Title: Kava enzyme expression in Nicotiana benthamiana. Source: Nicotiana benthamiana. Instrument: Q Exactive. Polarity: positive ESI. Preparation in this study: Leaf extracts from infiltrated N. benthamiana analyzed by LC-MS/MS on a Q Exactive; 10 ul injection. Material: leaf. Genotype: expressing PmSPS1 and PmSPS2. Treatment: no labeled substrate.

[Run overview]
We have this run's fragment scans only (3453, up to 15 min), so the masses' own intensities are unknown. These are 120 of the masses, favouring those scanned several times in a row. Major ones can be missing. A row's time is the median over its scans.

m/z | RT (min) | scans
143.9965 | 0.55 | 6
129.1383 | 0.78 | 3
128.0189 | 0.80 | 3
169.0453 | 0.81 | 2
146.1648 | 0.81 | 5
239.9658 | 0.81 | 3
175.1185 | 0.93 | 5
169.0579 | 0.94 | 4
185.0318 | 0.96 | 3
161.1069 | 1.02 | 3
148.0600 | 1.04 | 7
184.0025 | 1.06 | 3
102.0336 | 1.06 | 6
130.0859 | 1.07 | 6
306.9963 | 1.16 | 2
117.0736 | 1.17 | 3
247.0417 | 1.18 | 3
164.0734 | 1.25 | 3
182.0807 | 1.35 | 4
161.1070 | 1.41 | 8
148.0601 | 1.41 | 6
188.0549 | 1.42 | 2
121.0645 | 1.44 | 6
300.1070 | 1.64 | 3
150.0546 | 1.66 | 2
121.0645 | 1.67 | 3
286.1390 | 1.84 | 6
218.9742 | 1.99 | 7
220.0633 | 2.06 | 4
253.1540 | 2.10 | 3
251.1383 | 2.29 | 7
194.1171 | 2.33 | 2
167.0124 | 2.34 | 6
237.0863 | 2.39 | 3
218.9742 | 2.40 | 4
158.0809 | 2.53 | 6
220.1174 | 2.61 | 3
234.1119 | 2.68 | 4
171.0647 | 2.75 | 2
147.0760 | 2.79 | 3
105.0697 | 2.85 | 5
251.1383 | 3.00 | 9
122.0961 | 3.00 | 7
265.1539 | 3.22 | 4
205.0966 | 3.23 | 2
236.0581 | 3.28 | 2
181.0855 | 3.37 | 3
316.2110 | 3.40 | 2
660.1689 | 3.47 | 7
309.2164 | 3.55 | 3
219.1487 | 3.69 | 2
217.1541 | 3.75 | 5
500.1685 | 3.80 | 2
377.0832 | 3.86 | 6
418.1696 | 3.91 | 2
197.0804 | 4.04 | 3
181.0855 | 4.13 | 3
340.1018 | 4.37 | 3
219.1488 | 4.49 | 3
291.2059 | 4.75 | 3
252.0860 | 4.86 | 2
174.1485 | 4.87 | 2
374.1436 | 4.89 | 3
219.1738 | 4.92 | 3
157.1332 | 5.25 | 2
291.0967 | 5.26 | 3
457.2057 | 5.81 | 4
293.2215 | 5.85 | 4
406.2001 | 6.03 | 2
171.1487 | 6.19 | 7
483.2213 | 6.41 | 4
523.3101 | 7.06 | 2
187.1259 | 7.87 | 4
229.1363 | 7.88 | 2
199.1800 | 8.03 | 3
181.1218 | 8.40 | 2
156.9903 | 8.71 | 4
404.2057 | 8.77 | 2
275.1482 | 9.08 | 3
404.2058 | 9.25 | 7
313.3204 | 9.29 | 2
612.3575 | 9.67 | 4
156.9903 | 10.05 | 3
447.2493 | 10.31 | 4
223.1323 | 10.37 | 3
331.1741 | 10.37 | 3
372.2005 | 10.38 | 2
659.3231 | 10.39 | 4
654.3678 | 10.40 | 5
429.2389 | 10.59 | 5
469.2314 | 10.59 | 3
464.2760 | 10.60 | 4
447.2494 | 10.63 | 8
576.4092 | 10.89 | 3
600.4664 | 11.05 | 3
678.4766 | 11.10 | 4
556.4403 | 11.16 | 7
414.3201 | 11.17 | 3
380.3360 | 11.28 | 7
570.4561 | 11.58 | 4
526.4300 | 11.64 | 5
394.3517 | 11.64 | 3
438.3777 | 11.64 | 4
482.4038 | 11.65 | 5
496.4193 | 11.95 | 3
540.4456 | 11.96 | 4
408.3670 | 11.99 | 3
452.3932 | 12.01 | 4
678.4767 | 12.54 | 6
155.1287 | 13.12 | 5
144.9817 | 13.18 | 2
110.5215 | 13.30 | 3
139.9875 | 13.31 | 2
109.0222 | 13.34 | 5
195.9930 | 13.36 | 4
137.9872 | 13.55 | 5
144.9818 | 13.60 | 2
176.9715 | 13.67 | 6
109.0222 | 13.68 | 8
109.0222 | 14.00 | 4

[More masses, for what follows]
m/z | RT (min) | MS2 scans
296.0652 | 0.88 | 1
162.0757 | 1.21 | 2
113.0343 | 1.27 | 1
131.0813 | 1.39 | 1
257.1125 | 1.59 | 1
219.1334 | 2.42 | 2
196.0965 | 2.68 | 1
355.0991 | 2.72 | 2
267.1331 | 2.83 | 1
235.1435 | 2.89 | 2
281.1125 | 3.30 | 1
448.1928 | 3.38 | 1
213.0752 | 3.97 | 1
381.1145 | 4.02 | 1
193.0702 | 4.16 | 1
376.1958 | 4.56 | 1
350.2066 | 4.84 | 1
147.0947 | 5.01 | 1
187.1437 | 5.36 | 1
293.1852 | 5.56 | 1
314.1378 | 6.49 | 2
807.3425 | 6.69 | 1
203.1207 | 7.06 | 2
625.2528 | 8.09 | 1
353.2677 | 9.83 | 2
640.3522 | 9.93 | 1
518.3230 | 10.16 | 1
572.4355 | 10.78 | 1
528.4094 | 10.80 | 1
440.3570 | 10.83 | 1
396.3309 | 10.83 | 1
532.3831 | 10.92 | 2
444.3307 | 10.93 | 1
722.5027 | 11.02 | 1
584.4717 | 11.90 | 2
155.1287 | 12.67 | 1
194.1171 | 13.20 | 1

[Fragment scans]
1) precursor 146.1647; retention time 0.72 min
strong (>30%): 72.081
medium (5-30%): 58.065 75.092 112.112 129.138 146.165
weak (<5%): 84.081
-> C7H19N3, seen as [M+H]+. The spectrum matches spermidine, NCCCCNCCCN (MSI level 2). Compound class: Organic nitrogen compounds / Organonitrogen compounds.
Annotated peaks:
- 58.065 C3H8N+ (C4H12N2 lost)
- 72.081 C4H10N+ (piece *CCCCN)
- 75.092 C3H11N2+ (C4H9N lost)
- 129.138 C7H17N2+ (NH3 lost)
- 146.165 C7H20N3+ (precursor)

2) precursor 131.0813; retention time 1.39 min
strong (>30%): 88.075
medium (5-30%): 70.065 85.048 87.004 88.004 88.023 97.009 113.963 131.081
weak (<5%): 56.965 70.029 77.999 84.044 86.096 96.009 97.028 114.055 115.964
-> [M+H]+ of C5H10N2O2, probably morpholine-4-carboxamide, NC(=O)N1CCOCC1. Class: Oxazinanes.
Annotated peaks:
- 70.065 C4H8N+ (CH3NO2 lost)
- 84.044 C4H6NO+ (CH5NO lost)
- 88.075 C4H10NO+ (HNCO lost)
- 131.081 C5H11N2O2+ (precursor)
Possible structures for C5H10N2O2 [M+H]+ (probability):
- morpholine-4-carboxamide, NC(=O)N1CCOCC1 (0.75)
- 4-(hydroxymethyl)-5-methylimidazolidin-2-one, CC1NC(=O)NC1CO (0.03)
- none of these (0.22)

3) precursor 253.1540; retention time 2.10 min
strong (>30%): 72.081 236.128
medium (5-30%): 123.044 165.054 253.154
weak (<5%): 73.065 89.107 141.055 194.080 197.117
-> [M+H]+ of C13H20N2O3, probably N-(4-aminobutyl)-3-(3,4-dihydroxyphenyl)propanimidic acid, NCCCCNC(=O)CCc1ccc(O)c(O)c1. Class: Phenols.
Annotated peaks:
- 72.081 C4H10N+ (piece *CCCCN)
- 123.044 C7H7O2+ (piece *Cc1ccc(O)c(O)c1)
- 165.054 C9H9O3+ (piece *C(=O)CCc1ccc(O)c(O)c1)
- 236.128 C13H18NO3+ (NH3 lost)
- 253.154 C13H21N2O3+ (precursor)
Possible structures for C13H20N2O3 [M+H]+ (probability):
- N-(4-aminobutyl)-3-(3,4-dihydroxyphenyl)propanimidic acid, NCCCCNC(=O)CCc1ccc(O)c(O)c1 (0.77)
- none of these (0.23)

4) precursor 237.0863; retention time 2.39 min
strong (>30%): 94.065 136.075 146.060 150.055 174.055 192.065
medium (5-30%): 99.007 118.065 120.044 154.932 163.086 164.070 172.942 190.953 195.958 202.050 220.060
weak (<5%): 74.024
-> [M+H]+, C11H12N2O4, NC(CC(=O)c1ccccc1NC=O)C(=O)O, Formylkynurenine [level 2]. Class: Organic oxygen compounds > Organooxygen compounds.
Annotated peaks:
- 74.024 C2H4NO2+ (C9H9NO2 lost)
- 94.065 C6H8N+ (C5H5NO4 lost)
- 99.007 C4H3O3+ (C7H10N2O lost)
- 118.065 C8H8N+ (C3H5NO4 lost)
- 120.044 C7H6NO+ (piece *c1ccccc1NC=O)
- 136.075 C8H10NO+ (C3H3NO3 lost)
- 146.060 C9H8NO+ (C2H5NO3 lost)
- 150.055 C8H8NO2+ (piece *C(=O)c1ccccc1NC=O)
- 163.086 C9H11N2O+ (C2H2O3 lost)
- 164.070 C9H10NO2+ (piece *CC(=O)c1ccccc1NC=O)
- 174.055 C10H8NO2+ (CH5NO2 lost)
- 192.065 C10H10NO3+ (CH3NO lost)
- 202.050 C11H8NO3+ (H2O + NH3 lost)
- 220.060 C11H10NO4+ (NH3 lost)

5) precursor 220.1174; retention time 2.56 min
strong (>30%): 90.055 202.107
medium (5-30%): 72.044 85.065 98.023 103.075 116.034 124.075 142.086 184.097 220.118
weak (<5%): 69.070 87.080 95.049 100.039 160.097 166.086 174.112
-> Neutral formula C9H17NO5 ([M+H]+); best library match pantothenic acid, SMILES CC(C)(CO)C(O)C(=O)NCCC(=O)O. Class: Organic oxygen compounds / Organooxygen compounds.
Annotated peaks:
- 69.070 C5H9+ (C4H9NO5 lost)
- 72.044 C3H6NO+ (C6H12O4 lost)
- 85.065 C5H9O+ (C4H9NO4 lost)
- 87.080 C5H11O+ (C4H7NO4 lost)
- 90.055 C3H8NO2+ (C6H10O3 lost)
- 95.049 C6H7O+
- 98.023 C4H4NO2+
- 100.039 C4H6NO2+ (C5H12O3 lost)
- 103.075 C5H11O2+ (piece *C(O)C(C)(C)CO)
- 116.034 C4H6NO3+ (piece *C(=O)NCCC(=O)O)
- 124.075 C7H10NO+
- 142.086 C7H12NO2+ (C2H6O3 lost)
- 160.097 C7H14NO3+ (piece *CNC(=O)C(O)C(C)(C)CO)
- 166.086 C9H12NO2+ (3 H2O lost)
- 174.112 C8H16NO3+ (CH2O2 lost)
- 184.097 C9H14NO3+ (2 H2O lost)
- 202.107 C9H16NO4+ (H2O lost)
- 220.118 C9H18NO5+ (precursor)

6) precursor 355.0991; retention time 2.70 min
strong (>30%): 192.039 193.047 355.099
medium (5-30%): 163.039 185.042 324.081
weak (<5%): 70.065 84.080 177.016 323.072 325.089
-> [M+Na]+ of C14H20O9; a weak lead is Leonuriside A, COc1cc(O)cc(OC)c1OC1OC(CO)C(O)C(O)C1O or something close to it. Class: Organooxygen compounds.
Annotated peaks:
- 163.039 C9H7O3+
- 185.042 C6H10NaO5+ (C8H10O4 lost)
- 192.039 C8H9NaO4+•
- 193.047 C8H10NaO4+ (C6H10O5 lost)
- 324.081 C13H17NaO8+•
- 325.089 C13H18NaO8+ (CH2O lost)
- 355.099 C14H20NaO9+ (precursor)
Possible structures for C14H20O9 [M+Na]+ (probability):
- Leonuriside A, COc1cc(O)cc(OC)c1OC1OC(CO)C(O)C(O)C1O (0.32)
- Koaburaside, COc1cc(OC2OC(CO)C(O)C(O)C2O)cc(OC)c1O (0.16)
- none of these (0.52)

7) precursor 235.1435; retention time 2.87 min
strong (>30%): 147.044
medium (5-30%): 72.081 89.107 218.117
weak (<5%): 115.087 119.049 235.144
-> [M+H]+ of C13H18N2O2, probably Coumaroyl putrescin, NCCCCNC(=O)C=Cc1ccc(O)cc1. Class: Cinnamic acids and derivatives.
Annotated peaks:
- 72.081 C4H10N+ (piece *CCCCN)
- 89.107 C4H13N2+ (piece *NCCCCN)
- 147.044 C9H7O2+ coumaroyl acylium
- 218.117 C13H16NO2+ (NH3 lost)
- 235.144 C13H19N2O2+ (precursor)
Possible structures for C13H18N2O2 [M+H]+ (probability):
- Coumaroyl putrescin, NCCCCNC(=O)C=Cc1ccc(O)cc1 (0.90)
- none of these (0.10)

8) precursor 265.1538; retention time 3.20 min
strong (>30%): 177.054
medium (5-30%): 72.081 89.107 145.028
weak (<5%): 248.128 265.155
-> [M+H]+ of Feruloylputrescine (C14H20N2O3); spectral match. c1c(C=CC(=O)NCCCCN)ccc(O)c1OC Isomers are not excluded. (Phenylpropanoids and polyketides > Cinnamic acids and derivatives).
Annotated peaks:
- 72.081 C4H10N+ (piece *CCCCN)
- 89.107 C4H13N2+ (piece *NCCCCN)
- 145.028 C9H5O2+
- 177.054 C10H9O3+ feruloyl acylium
- 248.128 C14H18NO3+ (NH3 lost)
- 265.155 C14H21N2O3+ (precursor)

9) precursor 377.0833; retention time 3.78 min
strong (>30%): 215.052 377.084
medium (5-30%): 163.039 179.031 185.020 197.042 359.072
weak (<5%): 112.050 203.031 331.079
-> Putatively Chlorogenic Acid (C16H18O9, [M+Na]+): O=C(C=Cc1ccc(O)c(O)c1)OC1CC(O)(C(=O)O)CC(O)C1O. Compound class: Organic oxygen compounds / Organooxygen compounds.
Annotated peaks:
- 163.039 C9H7O3+ caffeoyl acylium
- 179.031 C7H8NaO4+ (C9H10O5 lost)
- 185.020 C9H6NaO3+ (C7H12O6 lost)
- 197.042 C7H10NaO5+ (C9H8O4 lost)
- 215.052 C7H12NaO6+ (C9H6O3 lost)
- 359.072 C16H16NaO8+ (H2O lost)
- 377.084 C16H18NaO9+ (precursor)

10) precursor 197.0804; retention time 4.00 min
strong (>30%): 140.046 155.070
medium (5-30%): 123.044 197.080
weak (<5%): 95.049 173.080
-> [M+H]+ of C10H12O4; a weak lead is 3',5'-Dimethoxy-4'-hydroxyacetophenone, COc1cc(C(C)=O)cc(OC)c1O or something close to it. Class: Organooxygen compounds.
Annotated peaks:
- 123.044 C7H7O2+ (C3H6O2 lost)
- 140.046 C7H8O3+•
- 155.070 C8H11O3+ (C2H2O lost)
- 197.080 C10H13O4+ (precursor)
Possible structures for C10H12O4 [M+H]+ (probability):
- 3',5'-Dimethoxy-4'-hydroxyacetophenone, COc1cc(C(C)=O)cc(OC)c1O (0.28)
- 1-(3-hydroxy-4,5-dimethoxyphenyl)ethanone, COc1cc(C(C)=O)cc(O)c1OC (0.03)
- none of these (0.69)

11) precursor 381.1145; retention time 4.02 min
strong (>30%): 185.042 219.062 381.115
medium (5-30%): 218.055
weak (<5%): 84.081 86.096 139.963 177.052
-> [M+Na]+ of C16H22O9; a weak lead is COc1cc(C(C)=O)cc(OC)c1OC1OC(CO)C(O)C(O)C1O or something close to it. Class: Organooxygen compounds.
Annotated peaks:
- 185.042 C6H10NaO5+ (C10H12O4 lost)
- 219.062 C10H12NaO4+ (C6H10O5 lost)
- 381.115 C16H22NaO9+ (precursor)
Possible structures for C16H22O9 [M+Na]+ (probability):
- COc1cc(C(C)=O)cc(OC)c1OC1OC(CO)C(O)C(O)C1O (0.16)
- none of these (0.84)

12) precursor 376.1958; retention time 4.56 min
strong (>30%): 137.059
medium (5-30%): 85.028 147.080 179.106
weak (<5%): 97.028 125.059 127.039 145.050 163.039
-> [M+NH4]+ of C17H26O8; a weak lead is COc1cc(CCC(C)O)ccc1OC1OC(CO)C(O)C(O)C1O or something close to it. Class: Organooxygen compounds.
Annotated peaks:
- 85.028 C4H5O2+
- 137.059 C8H9O2+
- 147.080 C10H11O+
- 179.106 C11H15O2+ (C6H15NO6 lost)
Possible structures for C17H26O8 [M+NH4]+ (probability):
- COc1cc(CCC(C)O)ccc1OC1OC(CO)C(O)C(O)C1O (0.19)
- none of these (0.81)

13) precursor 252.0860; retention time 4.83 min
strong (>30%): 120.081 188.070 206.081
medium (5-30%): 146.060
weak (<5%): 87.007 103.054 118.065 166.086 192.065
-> [M+H]+ of C12H13NO5, probably n-carboxyacetyl-d-phenylalanine, O=C(O)CC(=O)NC(Cc1ccccc1)C(=O)O. Class: Carboxylic acids and derivatives.
Annotated peaks:
- 120.081 C8H10N+ phenylalanine immonium
- 146.060 C9H8NO+ (C3H6O4 lost)
- 188.070 C11H10NO2+ (CH2O2 + H2O lost)
- 206.081 C11H12NO3+ (CH2O2 lost)
Possible structures for C12H13NO5 [M+H]+ (probability):
- n-carboxyacetyl-d-phenylalanine, O=C(O)CC(=O)NC(Cc1ccccc1)C(=O)O (0.75)
- none of these (0.25)

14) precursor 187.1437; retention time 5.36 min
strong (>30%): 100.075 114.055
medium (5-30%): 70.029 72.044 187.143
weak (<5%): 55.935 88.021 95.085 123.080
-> [M+H]+ of C9H18N2O2, probably N,N-diethylmorpholine-4-carboxamide, CCN(CC)C(=O)N1CCOCC1. Class: Oxazinanes.
Annotated peaks:
- 70.029 C3H4NO+ (C6H15NO lost)
- 72.044 C3H6NO+ (C6H13NO lost)
- 100.075 C5H10NO+ methylene-morpholinium
- 114.055 C5H8NO2+ (piece *C(=O)N1CCOCC1)
- 187.143 C9H19N2O2+ (precursor)
Possible structures for C9H18N2O2 [M+H]+ (probability):
- N,N-diethylmorpholine-4-carboxamide, CCN(CC)C(=O)N1CCOCC1 (0.77)
- none of these (0.23)

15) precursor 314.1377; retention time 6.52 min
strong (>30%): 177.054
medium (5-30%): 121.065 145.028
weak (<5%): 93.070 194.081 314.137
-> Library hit: feruloyltyramine; C18H19NO4; [M+H]+; COc1cc(C=CC(=O)NCCc2ccc(O)cc2)ccc1O. Regioisomers cannot be ruled out by MS2. Belongs to Benzenoids > Phenols.
Annotated peaks:
- 93.070 C7H9+
- 121.065 C8H9O+ (piece *CCc1ccc(O)cc1)
- 145.028 C9H5O2+ (C9H15NO2 lost)
- 177.054 C10H9O3+ feruloyl acylium
- 194.081 C10H12NO3+ (piece *NC(=O)C=Cc1ccc(O)c(OC)c1)
- 314.137 C18H20NO4+ (precursor)

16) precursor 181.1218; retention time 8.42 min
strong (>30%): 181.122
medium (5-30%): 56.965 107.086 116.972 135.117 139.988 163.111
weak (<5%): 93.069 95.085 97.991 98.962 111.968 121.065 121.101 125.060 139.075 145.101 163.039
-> [M+H]+ of C11H16O2, probably Dihydroactinidiolide, CC1(C)CCCC2(C)OC(=O)C=C12.
Annotated peaks:
- 93.069 C7H9+ (C4H8O2 lost)
- 95.085 C7H11+ (C4H6O2 lost)
- 107.086 C8H11+ (C3H6O2 lost)
- 121.065 C8H9O+ (C3H8O lost)
- 121.101 C9H13+ (C2H4O2 lost)
- 125.060 C7H9O2+ (C4H8 lost)
- 135.117 C10H15+ (CH2O2 lost)
- 139.075 C8H11O2+ (C3H6 lost)
- 145.101 C11H13+ (2 H2O lost)
- 163.111 C11H15O+ (H2O lost)
- 181.122 C11H17O2+ (precursor)
Possible structures for C11H16O2 [M+H]+ (probability):
- Dihydroactinidiolide, CC1(C)CCCC2(C)OC(=O)C=C12 (0.83)
- none of these (0.17)

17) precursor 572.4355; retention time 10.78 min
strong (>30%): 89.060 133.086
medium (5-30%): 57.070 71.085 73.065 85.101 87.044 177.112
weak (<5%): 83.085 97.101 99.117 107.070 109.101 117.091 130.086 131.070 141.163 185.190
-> [M+NH4]+ of C28H58O10; a weak lead is CCCCCCCCCCOCCOCCOCCOCCOCCOCCOCCOCCOCCO or something close to it. Class: Organooxygen compounds.
Annotated peaks:
- 57.070 C4H9+
- 71.085 C5H11+
- 73.065 C4H9O+
- 85.101 C6H13+
- 87.044 C4H7O2+
- 89.060 C4H9O2+
- 117.091 C6H13O2+
- 133.086 C6H13O3+
- 177.112 C8H17O4+

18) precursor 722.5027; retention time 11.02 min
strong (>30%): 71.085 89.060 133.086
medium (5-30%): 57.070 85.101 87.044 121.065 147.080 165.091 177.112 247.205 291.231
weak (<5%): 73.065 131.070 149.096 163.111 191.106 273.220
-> [M+NH4]+ of C37H68O12; a weak lead is CCCCCCCCCc1ccc(OCCOCCOCCOCCOCCOCCOCCOCCOCCOCCOCCO)cc1 or something close to it. Class: Phenol ethers.
Annotated peaks:
- 57.070 C4H9+
- 71.085 C5H11+
- 85.101 C6H13+
- 87.044 C4H7O2+
- 89.060 C4H9O2+
- 121.065 C8H9O+
- 131.070 C6H11O3+
- 133.086 C6H13O3+
- 147.080 C10H11O+
- 149.096 C10H13O+
- 165.091 C10H13O2+
- 177.112 C8H17O4+
- 247.205 C17H27O+
- 291.231 C19H31O2+
Possible structures for C37H68O12 [M+NH4]+ (probability):
- CCCCCCCCCc1ccc(OCCOCCOCCOCCOCCOCCOCCOCCOCCOCCOCCO)cc1 (0.37)
- CCCCCCC(C)(C)c1ccc(OCCOCCOCCOCCOCCOCCOCCOCCOCCOCCOCCO)cc1 (0.11)
- CCC(C)CCC(CC)c1ccc(OCCOCCOCCOCCOCCOCCOCCOCCOCCOCCOCCO)cc1 (0.06)
- none of these (0.46)

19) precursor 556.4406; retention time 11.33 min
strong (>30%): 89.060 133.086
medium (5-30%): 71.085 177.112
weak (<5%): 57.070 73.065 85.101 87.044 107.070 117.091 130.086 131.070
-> Likely Octaethylene glycol monododecyl ether, CCCCCCCCCCCCOCCOCCOCCOCCOCCOCCOCCOCCO or a close isomer (C28H58O9, [M+NH4]+). Class: Organooxygen compounds.
Annotated peaks:
- 57.070 C4H9+
- 71.085 C5H11+
- 85.101 C6H13+
- 87.044 C4H7O2+
- 89.060 C4H9O2+
- 133.086 C6H13O3+
- 177.112 C8H17O4+

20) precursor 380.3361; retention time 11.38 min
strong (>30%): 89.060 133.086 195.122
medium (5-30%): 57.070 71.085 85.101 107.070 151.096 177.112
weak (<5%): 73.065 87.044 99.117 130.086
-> Likely 3,6,9,12-Tetraoxatetracosan-1-ol, CCCCCCCCCCCCOCCOCCOCCOCCO or a close isomer (C20H42O5, [M+NH4]+). Class: Organooxygen compounds.
Annotated peaks:
- 57.070 C4H9+
- 71.085 C5H11+
- 85.101 C6H13+
- 107.070 C4H11O3+
- 151.096 C6H15O4+
- 195.122 C8H19O5+ (C12H27N lost)

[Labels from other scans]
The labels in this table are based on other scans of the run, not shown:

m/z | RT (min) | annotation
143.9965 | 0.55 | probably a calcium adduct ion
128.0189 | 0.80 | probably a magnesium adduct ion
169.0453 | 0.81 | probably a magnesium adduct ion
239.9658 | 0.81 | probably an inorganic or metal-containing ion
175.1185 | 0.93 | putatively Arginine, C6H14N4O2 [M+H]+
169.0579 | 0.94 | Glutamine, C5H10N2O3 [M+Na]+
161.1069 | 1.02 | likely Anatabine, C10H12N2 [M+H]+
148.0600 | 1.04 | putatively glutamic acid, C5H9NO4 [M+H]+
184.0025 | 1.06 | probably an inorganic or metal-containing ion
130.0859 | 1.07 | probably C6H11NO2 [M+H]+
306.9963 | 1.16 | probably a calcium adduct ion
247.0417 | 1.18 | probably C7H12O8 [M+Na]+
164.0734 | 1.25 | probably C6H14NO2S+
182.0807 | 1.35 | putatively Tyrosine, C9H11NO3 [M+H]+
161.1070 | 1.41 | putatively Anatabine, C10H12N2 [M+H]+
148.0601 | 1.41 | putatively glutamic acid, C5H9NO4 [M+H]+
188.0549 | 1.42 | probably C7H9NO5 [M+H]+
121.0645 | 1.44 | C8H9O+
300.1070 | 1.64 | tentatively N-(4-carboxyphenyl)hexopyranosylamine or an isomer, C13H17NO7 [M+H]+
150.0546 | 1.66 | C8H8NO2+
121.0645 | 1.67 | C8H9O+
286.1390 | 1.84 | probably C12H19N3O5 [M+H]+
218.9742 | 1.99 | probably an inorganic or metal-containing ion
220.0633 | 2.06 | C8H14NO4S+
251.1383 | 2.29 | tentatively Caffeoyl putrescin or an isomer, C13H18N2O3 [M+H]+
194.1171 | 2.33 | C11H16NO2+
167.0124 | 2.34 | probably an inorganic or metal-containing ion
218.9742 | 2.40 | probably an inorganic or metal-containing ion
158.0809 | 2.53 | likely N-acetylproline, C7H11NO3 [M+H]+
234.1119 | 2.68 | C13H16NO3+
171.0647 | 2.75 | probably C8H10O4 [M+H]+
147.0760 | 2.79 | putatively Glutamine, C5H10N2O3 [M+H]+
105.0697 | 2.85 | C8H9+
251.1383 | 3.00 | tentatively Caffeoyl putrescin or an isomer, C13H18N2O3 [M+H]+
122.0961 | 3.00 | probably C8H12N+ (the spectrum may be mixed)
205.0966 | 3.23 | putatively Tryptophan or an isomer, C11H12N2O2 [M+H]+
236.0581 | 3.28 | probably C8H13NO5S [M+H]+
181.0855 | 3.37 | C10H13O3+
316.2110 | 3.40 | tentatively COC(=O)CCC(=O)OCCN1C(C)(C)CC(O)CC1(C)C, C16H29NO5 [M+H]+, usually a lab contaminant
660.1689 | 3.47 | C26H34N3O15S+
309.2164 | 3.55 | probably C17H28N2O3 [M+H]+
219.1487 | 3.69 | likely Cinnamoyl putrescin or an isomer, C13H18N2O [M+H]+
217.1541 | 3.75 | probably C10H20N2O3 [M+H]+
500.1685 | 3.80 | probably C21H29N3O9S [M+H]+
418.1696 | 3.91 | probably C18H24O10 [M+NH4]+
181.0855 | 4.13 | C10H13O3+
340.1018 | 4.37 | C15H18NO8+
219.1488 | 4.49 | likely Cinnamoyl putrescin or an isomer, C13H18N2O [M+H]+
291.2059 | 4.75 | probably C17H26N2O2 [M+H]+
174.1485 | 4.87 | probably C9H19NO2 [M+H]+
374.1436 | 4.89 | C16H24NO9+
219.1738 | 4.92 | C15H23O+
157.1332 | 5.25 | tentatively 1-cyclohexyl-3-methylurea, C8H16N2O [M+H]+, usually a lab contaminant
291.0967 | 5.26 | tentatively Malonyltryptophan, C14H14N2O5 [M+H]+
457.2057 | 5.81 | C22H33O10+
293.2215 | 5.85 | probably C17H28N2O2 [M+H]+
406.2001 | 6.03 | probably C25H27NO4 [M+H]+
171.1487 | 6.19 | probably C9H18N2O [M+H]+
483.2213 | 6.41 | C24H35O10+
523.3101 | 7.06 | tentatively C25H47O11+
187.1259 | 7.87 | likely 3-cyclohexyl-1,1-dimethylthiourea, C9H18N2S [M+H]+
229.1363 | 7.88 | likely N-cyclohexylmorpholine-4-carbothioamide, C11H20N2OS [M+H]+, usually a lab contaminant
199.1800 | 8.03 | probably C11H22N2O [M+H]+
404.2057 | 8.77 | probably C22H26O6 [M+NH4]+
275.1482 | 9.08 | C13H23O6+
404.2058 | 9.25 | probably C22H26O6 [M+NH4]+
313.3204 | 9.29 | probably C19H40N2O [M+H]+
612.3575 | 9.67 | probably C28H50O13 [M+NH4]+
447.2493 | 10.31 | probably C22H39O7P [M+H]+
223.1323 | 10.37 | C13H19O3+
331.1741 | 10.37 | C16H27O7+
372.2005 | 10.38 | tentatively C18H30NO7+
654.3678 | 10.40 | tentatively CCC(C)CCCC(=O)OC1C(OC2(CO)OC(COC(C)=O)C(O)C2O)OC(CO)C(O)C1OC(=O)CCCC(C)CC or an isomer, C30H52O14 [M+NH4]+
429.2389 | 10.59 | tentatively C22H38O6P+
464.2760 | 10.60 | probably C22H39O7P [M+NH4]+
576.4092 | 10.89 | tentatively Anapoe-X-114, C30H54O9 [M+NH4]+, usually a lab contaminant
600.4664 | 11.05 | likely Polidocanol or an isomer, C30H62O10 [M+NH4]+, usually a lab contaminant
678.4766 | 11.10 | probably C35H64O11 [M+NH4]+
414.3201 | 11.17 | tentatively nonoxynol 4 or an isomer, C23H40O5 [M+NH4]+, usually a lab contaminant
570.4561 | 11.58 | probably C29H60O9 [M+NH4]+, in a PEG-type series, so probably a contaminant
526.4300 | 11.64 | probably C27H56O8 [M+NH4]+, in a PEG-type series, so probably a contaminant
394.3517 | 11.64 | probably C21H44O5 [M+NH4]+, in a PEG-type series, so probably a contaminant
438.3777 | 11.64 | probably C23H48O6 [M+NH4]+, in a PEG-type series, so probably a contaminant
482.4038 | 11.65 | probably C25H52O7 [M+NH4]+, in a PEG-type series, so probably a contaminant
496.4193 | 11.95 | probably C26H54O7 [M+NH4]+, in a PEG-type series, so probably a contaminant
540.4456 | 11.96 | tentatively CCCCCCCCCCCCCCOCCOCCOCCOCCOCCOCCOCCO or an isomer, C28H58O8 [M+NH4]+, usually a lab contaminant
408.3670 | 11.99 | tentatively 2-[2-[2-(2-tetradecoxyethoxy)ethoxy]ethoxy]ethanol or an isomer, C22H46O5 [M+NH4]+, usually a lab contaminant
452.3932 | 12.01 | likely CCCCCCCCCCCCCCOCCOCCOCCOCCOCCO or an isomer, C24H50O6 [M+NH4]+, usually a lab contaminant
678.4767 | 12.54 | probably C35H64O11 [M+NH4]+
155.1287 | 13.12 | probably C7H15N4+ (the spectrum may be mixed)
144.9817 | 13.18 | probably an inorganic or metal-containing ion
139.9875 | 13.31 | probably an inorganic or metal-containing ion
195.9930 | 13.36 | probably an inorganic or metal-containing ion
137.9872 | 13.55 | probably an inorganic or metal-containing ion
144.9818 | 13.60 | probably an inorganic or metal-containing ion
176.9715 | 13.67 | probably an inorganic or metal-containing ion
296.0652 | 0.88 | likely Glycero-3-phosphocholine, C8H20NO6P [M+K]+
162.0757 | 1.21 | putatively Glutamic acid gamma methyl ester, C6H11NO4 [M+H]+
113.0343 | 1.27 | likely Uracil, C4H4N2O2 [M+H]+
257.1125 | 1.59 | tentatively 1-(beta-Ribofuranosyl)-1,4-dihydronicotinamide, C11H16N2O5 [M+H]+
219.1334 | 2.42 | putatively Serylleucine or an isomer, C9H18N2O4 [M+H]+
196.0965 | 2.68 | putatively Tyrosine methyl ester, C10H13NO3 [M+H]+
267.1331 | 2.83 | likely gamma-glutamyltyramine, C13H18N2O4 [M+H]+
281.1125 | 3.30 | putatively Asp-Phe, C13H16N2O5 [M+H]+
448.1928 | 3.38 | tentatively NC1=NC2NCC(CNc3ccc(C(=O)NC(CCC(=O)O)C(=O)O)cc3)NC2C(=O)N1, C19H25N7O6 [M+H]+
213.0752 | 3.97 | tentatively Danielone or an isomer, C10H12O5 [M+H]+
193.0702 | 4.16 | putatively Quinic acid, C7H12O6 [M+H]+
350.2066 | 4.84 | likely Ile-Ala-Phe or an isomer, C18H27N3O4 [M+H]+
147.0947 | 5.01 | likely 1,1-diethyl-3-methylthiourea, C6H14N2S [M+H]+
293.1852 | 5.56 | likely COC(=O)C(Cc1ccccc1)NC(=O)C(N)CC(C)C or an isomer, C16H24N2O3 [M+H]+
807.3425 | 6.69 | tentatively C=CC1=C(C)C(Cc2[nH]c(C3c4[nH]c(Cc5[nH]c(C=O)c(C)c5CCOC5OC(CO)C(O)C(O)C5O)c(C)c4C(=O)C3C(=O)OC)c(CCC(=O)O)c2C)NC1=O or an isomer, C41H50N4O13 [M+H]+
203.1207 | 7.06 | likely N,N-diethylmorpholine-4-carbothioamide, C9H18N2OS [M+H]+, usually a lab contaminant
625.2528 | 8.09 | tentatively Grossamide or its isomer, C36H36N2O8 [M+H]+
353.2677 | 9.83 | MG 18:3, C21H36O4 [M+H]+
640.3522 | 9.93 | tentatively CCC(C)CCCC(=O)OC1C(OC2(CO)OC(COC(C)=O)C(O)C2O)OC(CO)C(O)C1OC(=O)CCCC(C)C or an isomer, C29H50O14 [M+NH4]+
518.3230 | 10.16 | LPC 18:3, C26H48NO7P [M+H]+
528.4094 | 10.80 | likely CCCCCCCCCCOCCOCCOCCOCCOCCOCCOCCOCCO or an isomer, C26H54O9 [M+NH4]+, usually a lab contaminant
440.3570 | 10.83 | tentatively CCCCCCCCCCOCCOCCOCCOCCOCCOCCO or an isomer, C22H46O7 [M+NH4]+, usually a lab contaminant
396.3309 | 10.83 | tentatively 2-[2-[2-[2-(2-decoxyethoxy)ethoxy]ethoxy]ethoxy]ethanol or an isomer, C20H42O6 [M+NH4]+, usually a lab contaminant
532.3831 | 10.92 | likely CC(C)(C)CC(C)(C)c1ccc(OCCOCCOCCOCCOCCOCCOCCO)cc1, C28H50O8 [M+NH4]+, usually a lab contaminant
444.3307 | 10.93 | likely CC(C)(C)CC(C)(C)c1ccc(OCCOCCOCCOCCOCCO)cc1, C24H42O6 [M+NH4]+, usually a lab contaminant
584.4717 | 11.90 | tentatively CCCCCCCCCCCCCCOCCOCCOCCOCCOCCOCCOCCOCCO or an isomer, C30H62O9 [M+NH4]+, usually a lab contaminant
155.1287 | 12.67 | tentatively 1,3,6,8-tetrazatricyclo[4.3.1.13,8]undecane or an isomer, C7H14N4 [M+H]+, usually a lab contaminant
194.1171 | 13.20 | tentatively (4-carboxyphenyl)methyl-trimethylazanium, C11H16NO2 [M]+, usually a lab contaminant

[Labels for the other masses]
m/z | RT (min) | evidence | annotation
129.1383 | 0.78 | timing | probably [M+H-NH3]+ of the molecule that gives 146.1648 (putatively spermidine)
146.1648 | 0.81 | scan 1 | putatively spermidine, C7H19N3 [M+H]+
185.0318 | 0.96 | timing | probably [M+K]+ of the molecule that gives 169.0579 (Glutamine)
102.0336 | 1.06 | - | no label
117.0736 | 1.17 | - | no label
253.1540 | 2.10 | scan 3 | likely N-(4-aminobutyl)-3-(3,4-dihydroxyphenyl)propanimidic acid, C13H20N2O3 [M+H]+
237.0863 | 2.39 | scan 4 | putatively Formylkynurenine, C11H12N2O4 [M+H]+
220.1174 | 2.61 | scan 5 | putatively pantothenic acid, C9H17NO5 [M+H]+
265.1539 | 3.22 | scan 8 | putatively Feruloylputrescine, C14H20N2O3 [M+H]+
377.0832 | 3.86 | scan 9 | putatively Chlorogenic Acid, C16H18O9 [M+Na]+
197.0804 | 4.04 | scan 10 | tentatively 3',5'-Dimethoxy-4'-hydroxyacetophenone or an isomer, C10H12O4 [M+H]+
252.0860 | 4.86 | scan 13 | likely n-carboxyacetyl-d-phenylalanine, C12H13NO5 [M+H]+
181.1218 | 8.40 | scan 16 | likely Dihydroactinidiolide, C11H16O2 [M+H]+
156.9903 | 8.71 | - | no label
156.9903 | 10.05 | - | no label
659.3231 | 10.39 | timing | probably [M+Na]+ of the molecule that gives 654.3678 (C30H52O14)
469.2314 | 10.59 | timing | probably [M+Na]+ of the molecule that gives 464.2760 (C22H39O7P)
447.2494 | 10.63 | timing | probably [M+H]+ of the molecule that gives 464.2760 (C22H39O7P)
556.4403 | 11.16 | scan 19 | likely Octaethylene glycol monododecyl ether or an isomer, C28H58O9 [M+NH4]+, usually a lab contaminant
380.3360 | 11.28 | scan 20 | likely 3,6,9,12-Tetraoxatetracosan-1-ol or an isomer, C20H42O5 [M+NH4]+, usually a lab contaminant
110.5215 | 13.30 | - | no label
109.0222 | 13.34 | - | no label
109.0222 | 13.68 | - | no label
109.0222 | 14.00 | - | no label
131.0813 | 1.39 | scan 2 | likely morpholine-4-carboxamide, C5H10N2O2 [M+H]+
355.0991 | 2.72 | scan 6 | tentatively Leonuriside A or an isomer, C14H20O9 [M+Na]+
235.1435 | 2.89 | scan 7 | likely Coumaroyl putrescin, C13H18N2O2 [M+H]+
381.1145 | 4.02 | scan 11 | tentatively COc1cc(C(C)=O)cc(OC)c1OC1OC(CO)C(O)C(O)C1O or an isomer, C16H22O9 [M+Na]+
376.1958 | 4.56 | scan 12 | tentatively COc1cc(CCC(C)O)ccc1OC1OC(CO)C(O)C(O)C1O or an isomer, C17H26O8 [M+NH4]+
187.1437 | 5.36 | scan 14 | likely N,N-diethylmorpholine-4-carboxamide, C9H18N2O2 [M+H]+, usually a lab contaminant
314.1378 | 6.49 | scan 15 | putatively feruloyltyramine, C18H19NO4 [M+H]+
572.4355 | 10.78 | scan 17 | tentatively CCCCCCCCCCOCCOCCOCCOCCOCCOCCOCCOCCOCCO or an isomer, C28H58O10 [M+NH4]+, usually a lab contaminant
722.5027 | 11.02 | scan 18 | tentatively CCCCCCCCCc1ccc(OCCOCCOCCOCCOCCOCCOCCOCCOCCOCCOCCO)cc1 or an isomer, C37H68O12 [M+NH4]+, usually a lab contaminant

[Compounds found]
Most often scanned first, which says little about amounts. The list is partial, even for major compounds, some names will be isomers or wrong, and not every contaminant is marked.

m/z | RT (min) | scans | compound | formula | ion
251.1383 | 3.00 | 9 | tentatively Caffeoyl putrescin or an isomer | C13H18N2O3 | [M+H]+
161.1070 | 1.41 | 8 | putatively Anatabine | C10H12N2 | [M+H]+
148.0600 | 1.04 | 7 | putatively glutamic acid | C5H9NO4 | [M+H]+
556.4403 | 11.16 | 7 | likely Octaethylene glycol monododecyl ether or an isomer, usually a lab contaminant | C28H58O9 | [M+NH4]+
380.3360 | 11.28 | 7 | likely 3,6,9,12-Tetraoxatetracosan-1-ol or an isomer, usually a lab contaminant | C20H42O5 | [M+NH4]+
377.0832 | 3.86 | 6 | putatively Chlorogenic Acid | C16H18O9 | [M+Na]+
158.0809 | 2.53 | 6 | likely N-acetylproline | C7H11NO3 | [M+H]+
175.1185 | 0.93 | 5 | putatively Arginine | C6H14N4O2 | [M+H]+
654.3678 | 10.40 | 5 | tentatively CCC(C)CCCC(=O)OC1C(OC2(CO)OC(COC(C)=O)C(O)C2O)OC(CO)C(O)C1OC(=O)CCCC(C)CC or an isomer | C30H52O14 | [M+NH4]+
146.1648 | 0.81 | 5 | putatively spermidine | C7H19N3 | [M+H]+
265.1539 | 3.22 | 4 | putatively Feruloylputrescine | C14H20N2O3 | [M+H]+
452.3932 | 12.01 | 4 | likely CCCCCCCCCCCCCCOCCOCCOCCOCCOCCO or an isomer, usually a lab contaminant | C24H50O6 | [M+NH4]+
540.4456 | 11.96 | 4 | tentatively CCCCCCCCCCCCCCOCCOCCOCCOCCOCCOCCOCCO or an isomer, usually a lab contaminant | C28H58O8 | [M+NH4]+
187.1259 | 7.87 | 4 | likely 3-cyclohexyl-1,1-dimethylthiourea | C9H18N2S | [M+H]+
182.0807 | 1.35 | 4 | putatively Tyrosine | C9H11NO3 | [M+H]+
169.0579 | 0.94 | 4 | Glutamine | C5H10N2O3 | [M+Na]+
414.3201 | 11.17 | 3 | tentatively nonoxynol 4 or an isomer, usually a lab contaminant | C23H40O5 | [M+NH4]+
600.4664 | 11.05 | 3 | likely Polidocanol or an isomer, usually a lab contaminant | C30H62O10 | [M+NH4]+
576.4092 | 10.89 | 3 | tentatively Anapoe-X-114, usually a lab contaminant | C30H54O9 | [M+NH4]+
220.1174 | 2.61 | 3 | putatively pantothenic acid | C9H17NO5 | [M+H]+
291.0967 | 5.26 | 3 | tentatively Malonyltryptophan | C14H14N2O5 | [M+H]+
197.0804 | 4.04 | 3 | tentatively 3',5'-Dimethoxy-4'-hydroxyacetophenone or an isomer | C10H12O4 | [M+H]+
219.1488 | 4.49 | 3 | likely Cinnamoyl putrescin or an isomer | C13H18N2O | [M+H]+
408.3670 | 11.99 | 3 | tentatively 2-[2-[2-(2-tetradecoxyethoxy)ethoxy]ethoxy]ethanol or an isomer, usually a lab contaminant | C22H46O5 | [M+NH4]+
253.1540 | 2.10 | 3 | likely N-(4-aminobutyl)-3-(3,4-dihydroxyphenyl)propanimidic acid | C13H20N2O3 | [M+H]+
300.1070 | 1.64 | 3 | tentatively N-(4-carboxyphenyl)hexopyranosylamine or an isomer | C13H17NO7 | [M+H]+
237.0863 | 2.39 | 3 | putatively Formylkynurenine | C11H12N2O4 | [M+H]+
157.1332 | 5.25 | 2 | tentatively 1-cyclohexyl-3-methylurea, usually a lab contaminant | C8H16N2O | [M+H]+
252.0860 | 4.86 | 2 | likely n-carboxyacetyl-d-phenylalanine | C12H13NO5 | [M+H]+
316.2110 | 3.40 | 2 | tentatively COC(=O)CCC(=O)OCCN1C(C)(C)CC(O)CC1(C)C, usually a lab contaminant | C16H29NO5 | [M+H]+
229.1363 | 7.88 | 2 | likely N-cyclohexylmorpholine-4-carbothioamide, usually a lab contaminant | C11H20N2OS | [M+H]+
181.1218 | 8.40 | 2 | likely Dihydroactinidiolide | C11H16O2 | [M+H]+
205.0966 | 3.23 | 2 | putatively Tryptophan or an isomer | C11H12N2O2 | [M+H]+
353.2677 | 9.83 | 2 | MG 18:3 | C21H36O4 | [M+H]+
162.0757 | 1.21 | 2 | putatively Glutamic acid gamma methyl ester | C6H11NO4 | [M+H]+
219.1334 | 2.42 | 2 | putatively Serylleucine or an isomer | C9H18N2O4 | [M+H]+
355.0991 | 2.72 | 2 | tentatively Leonuriside A or an isomer | C14H20O9 | [M+Na]+
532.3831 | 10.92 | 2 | likely CC(C)(C)CC(C)(C)c1ccc(OCCOCCOCCOCCOCCOCCOCCO)cc1, usually a lab contaminant | C28H50O8 | [M+NH4]+
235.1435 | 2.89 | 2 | likely Coumaroyl putrescin | C13H18N2O2 | [M+H]+
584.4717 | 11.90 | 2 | tentatively CCCCCCCCCCCCCCOCCOCCOCCOCCOCCOCCOCCOCCO or an isomer, usually a lab contaminant | C30H62O9 | [M+NH4]+
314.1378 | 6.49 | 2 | putatively feruloyltyramine | C18H19NO4 | [M+H]+
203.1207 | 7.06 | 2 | likely N,N-diethylmorpholine-4-carbothioamide, usually a lab contaminant | C9H18N2OS | [M+H]+
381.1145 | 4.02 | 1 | tentatively COc1cc(C(C)=O)cc(OC)c1OC1OC(CO)C(O)C(O)C1O or an isomer | C16H22O9 | [M+Na]+
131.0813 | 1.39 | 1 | likely morpholine-4-carboxamide | C5H10N2O2 | [M+H]+
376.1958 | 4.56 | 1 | tentatively COc1cc(CCC(C)O)ccc1OC1OC(CO)C(O)C(O)C1O or an isomer | C17H26O8 | [M+NH4]+
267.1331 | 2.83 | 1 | likely gamma-glutamyltyramine | C13H18N2O4 | [M+H]+
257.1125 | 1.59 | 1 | tentatively 1-(beta-Ribofuranosyl)-1,4-dihydronicotinamide | C11H16N2O5 | [M+H]+
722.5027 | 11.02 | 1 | tentatively CCCCCCCCCc1ccc(OCCOCCOCCOCCOCCOCCOCCOCCOCCOCCOCCO)cc1 or an isomer, usually a lab contaminant | C37H68O12 | [M+NH4]+
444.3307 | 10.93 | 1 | likely CC(C)(C)CC(C)(C)c1ccc(OCCOCCOCCOCCOCCO)cc1, usually a lab contaminant | C24H42O6 | [M+NH4]+
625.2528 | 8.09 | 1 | tentatively Grossamide or its isomer | C36H36N2O8 | [M+H]+
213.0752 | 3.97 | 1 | tentatively Danielone or an isomer | C10H12O5 | [M+H]+
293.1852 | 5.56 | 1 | likely COC(=O)C(Cc1ccccc1)NC(=O)C(N)CC(C)C or an isomer | C16H24N2O3 | [M+H]+
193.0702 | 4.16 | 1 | putatively Quinic acid | C7H12O6 | [M+H]+
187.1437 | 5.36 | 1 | likely N,N-diethylmorpholine-4-carboxamide, usually a lab contaminant | C9H18N2O2 | [M+H]+
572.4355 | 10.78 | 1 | tentatively CCCCCCCCCCOCCOCCOCCOCCOCCOCCOCCOCCOCCO or an isomer, usually a lab contaminant | C28H58O10 | [M+NH4]+
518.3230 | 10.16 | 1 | LPC 18:3 | C26H48NO7P | [M+H]+
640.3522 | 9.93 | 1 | tentatively CCC(C)CCCC(=O)OC1C(OC2(CO)OC(COC(C)=O)C(O)C2O)OC(CO)C(O)C1OC(=O)CCCC(C)C or an isomer | C29H50O14 | [M+NH4]+
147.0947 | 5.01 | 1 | likely 1,1-diethyl-3-methylthiourea | C6H14N2S | [M+H]+
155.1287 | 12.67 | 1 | tentatively 1,3,6,8-tetrazatricyclo[4.3.1.13,8]undecane or an isomer, usually a lab contaminant | C7H14N4 | [M+H]+
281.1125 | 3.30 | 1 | putatively Asp-Phe | C13H16N2O5 | [M+H]+
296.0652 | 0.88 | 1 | likely Glycero-3-phosphocholine | C8H20NO6P | [M+K]+
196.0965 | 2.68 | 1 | putatively Tyrosine methyl ester | C10H13NO3 | [M+H]+
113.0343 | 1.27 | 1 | likely Uracil | C4H4N2O2 | [M+H]+
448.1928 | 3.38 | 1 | tentatively NC1=NC2NCC(CNc3ccc(C(=O)NC(CCC(=O)O)C(=O)O)cc3)NC2C(=O)N1 | C19H25N7O6 | [M+H]+
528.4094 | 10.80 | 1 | likely CCCCCCCCCCOCCOCCOCCOCCOCCOCCOCCOCCO or an isomer, usually a lab contaminant | C26H54O9 | [M+NH4]+
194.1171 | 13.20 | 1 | tentatively (4-carboxyphenyl)methyl-trimethylazanium, usually a lab contaminant | C11H16NO2 | [M]+
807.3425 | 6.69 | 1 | tentatively C=CC1=C(C)C(Cc2[nH]c(C3c4[nH]c(Cc5[nH]c(C=O)c(C)c5CCOC5OC(CO)C(O)C(O)C5O)c(C)c4C(=O)C3C(=O)OC)c(CCC(=O)O)c2C)NC1=O or an isomer | C41H50N4O13 | [M+H]+
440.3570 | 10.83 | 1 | tentatively CCCCCCCCCCOCCOCCOCCOCCOCCOCCO or an isomer, usually a lab contaminant | C22H46O7 | [M+NH4]+
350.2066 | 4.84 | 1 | likely Ile-Ala-Phe or an isomer | C18H27N3O4 | [M+H]+
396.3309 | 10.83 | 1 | tentatively 2-[2-[2-[2-(2-decoxyethoxy)ethoxy]ethoxy]ethoxy]ethanol or an isomer, usually a lab contaminant | C20H42O6 | [M+NH4]+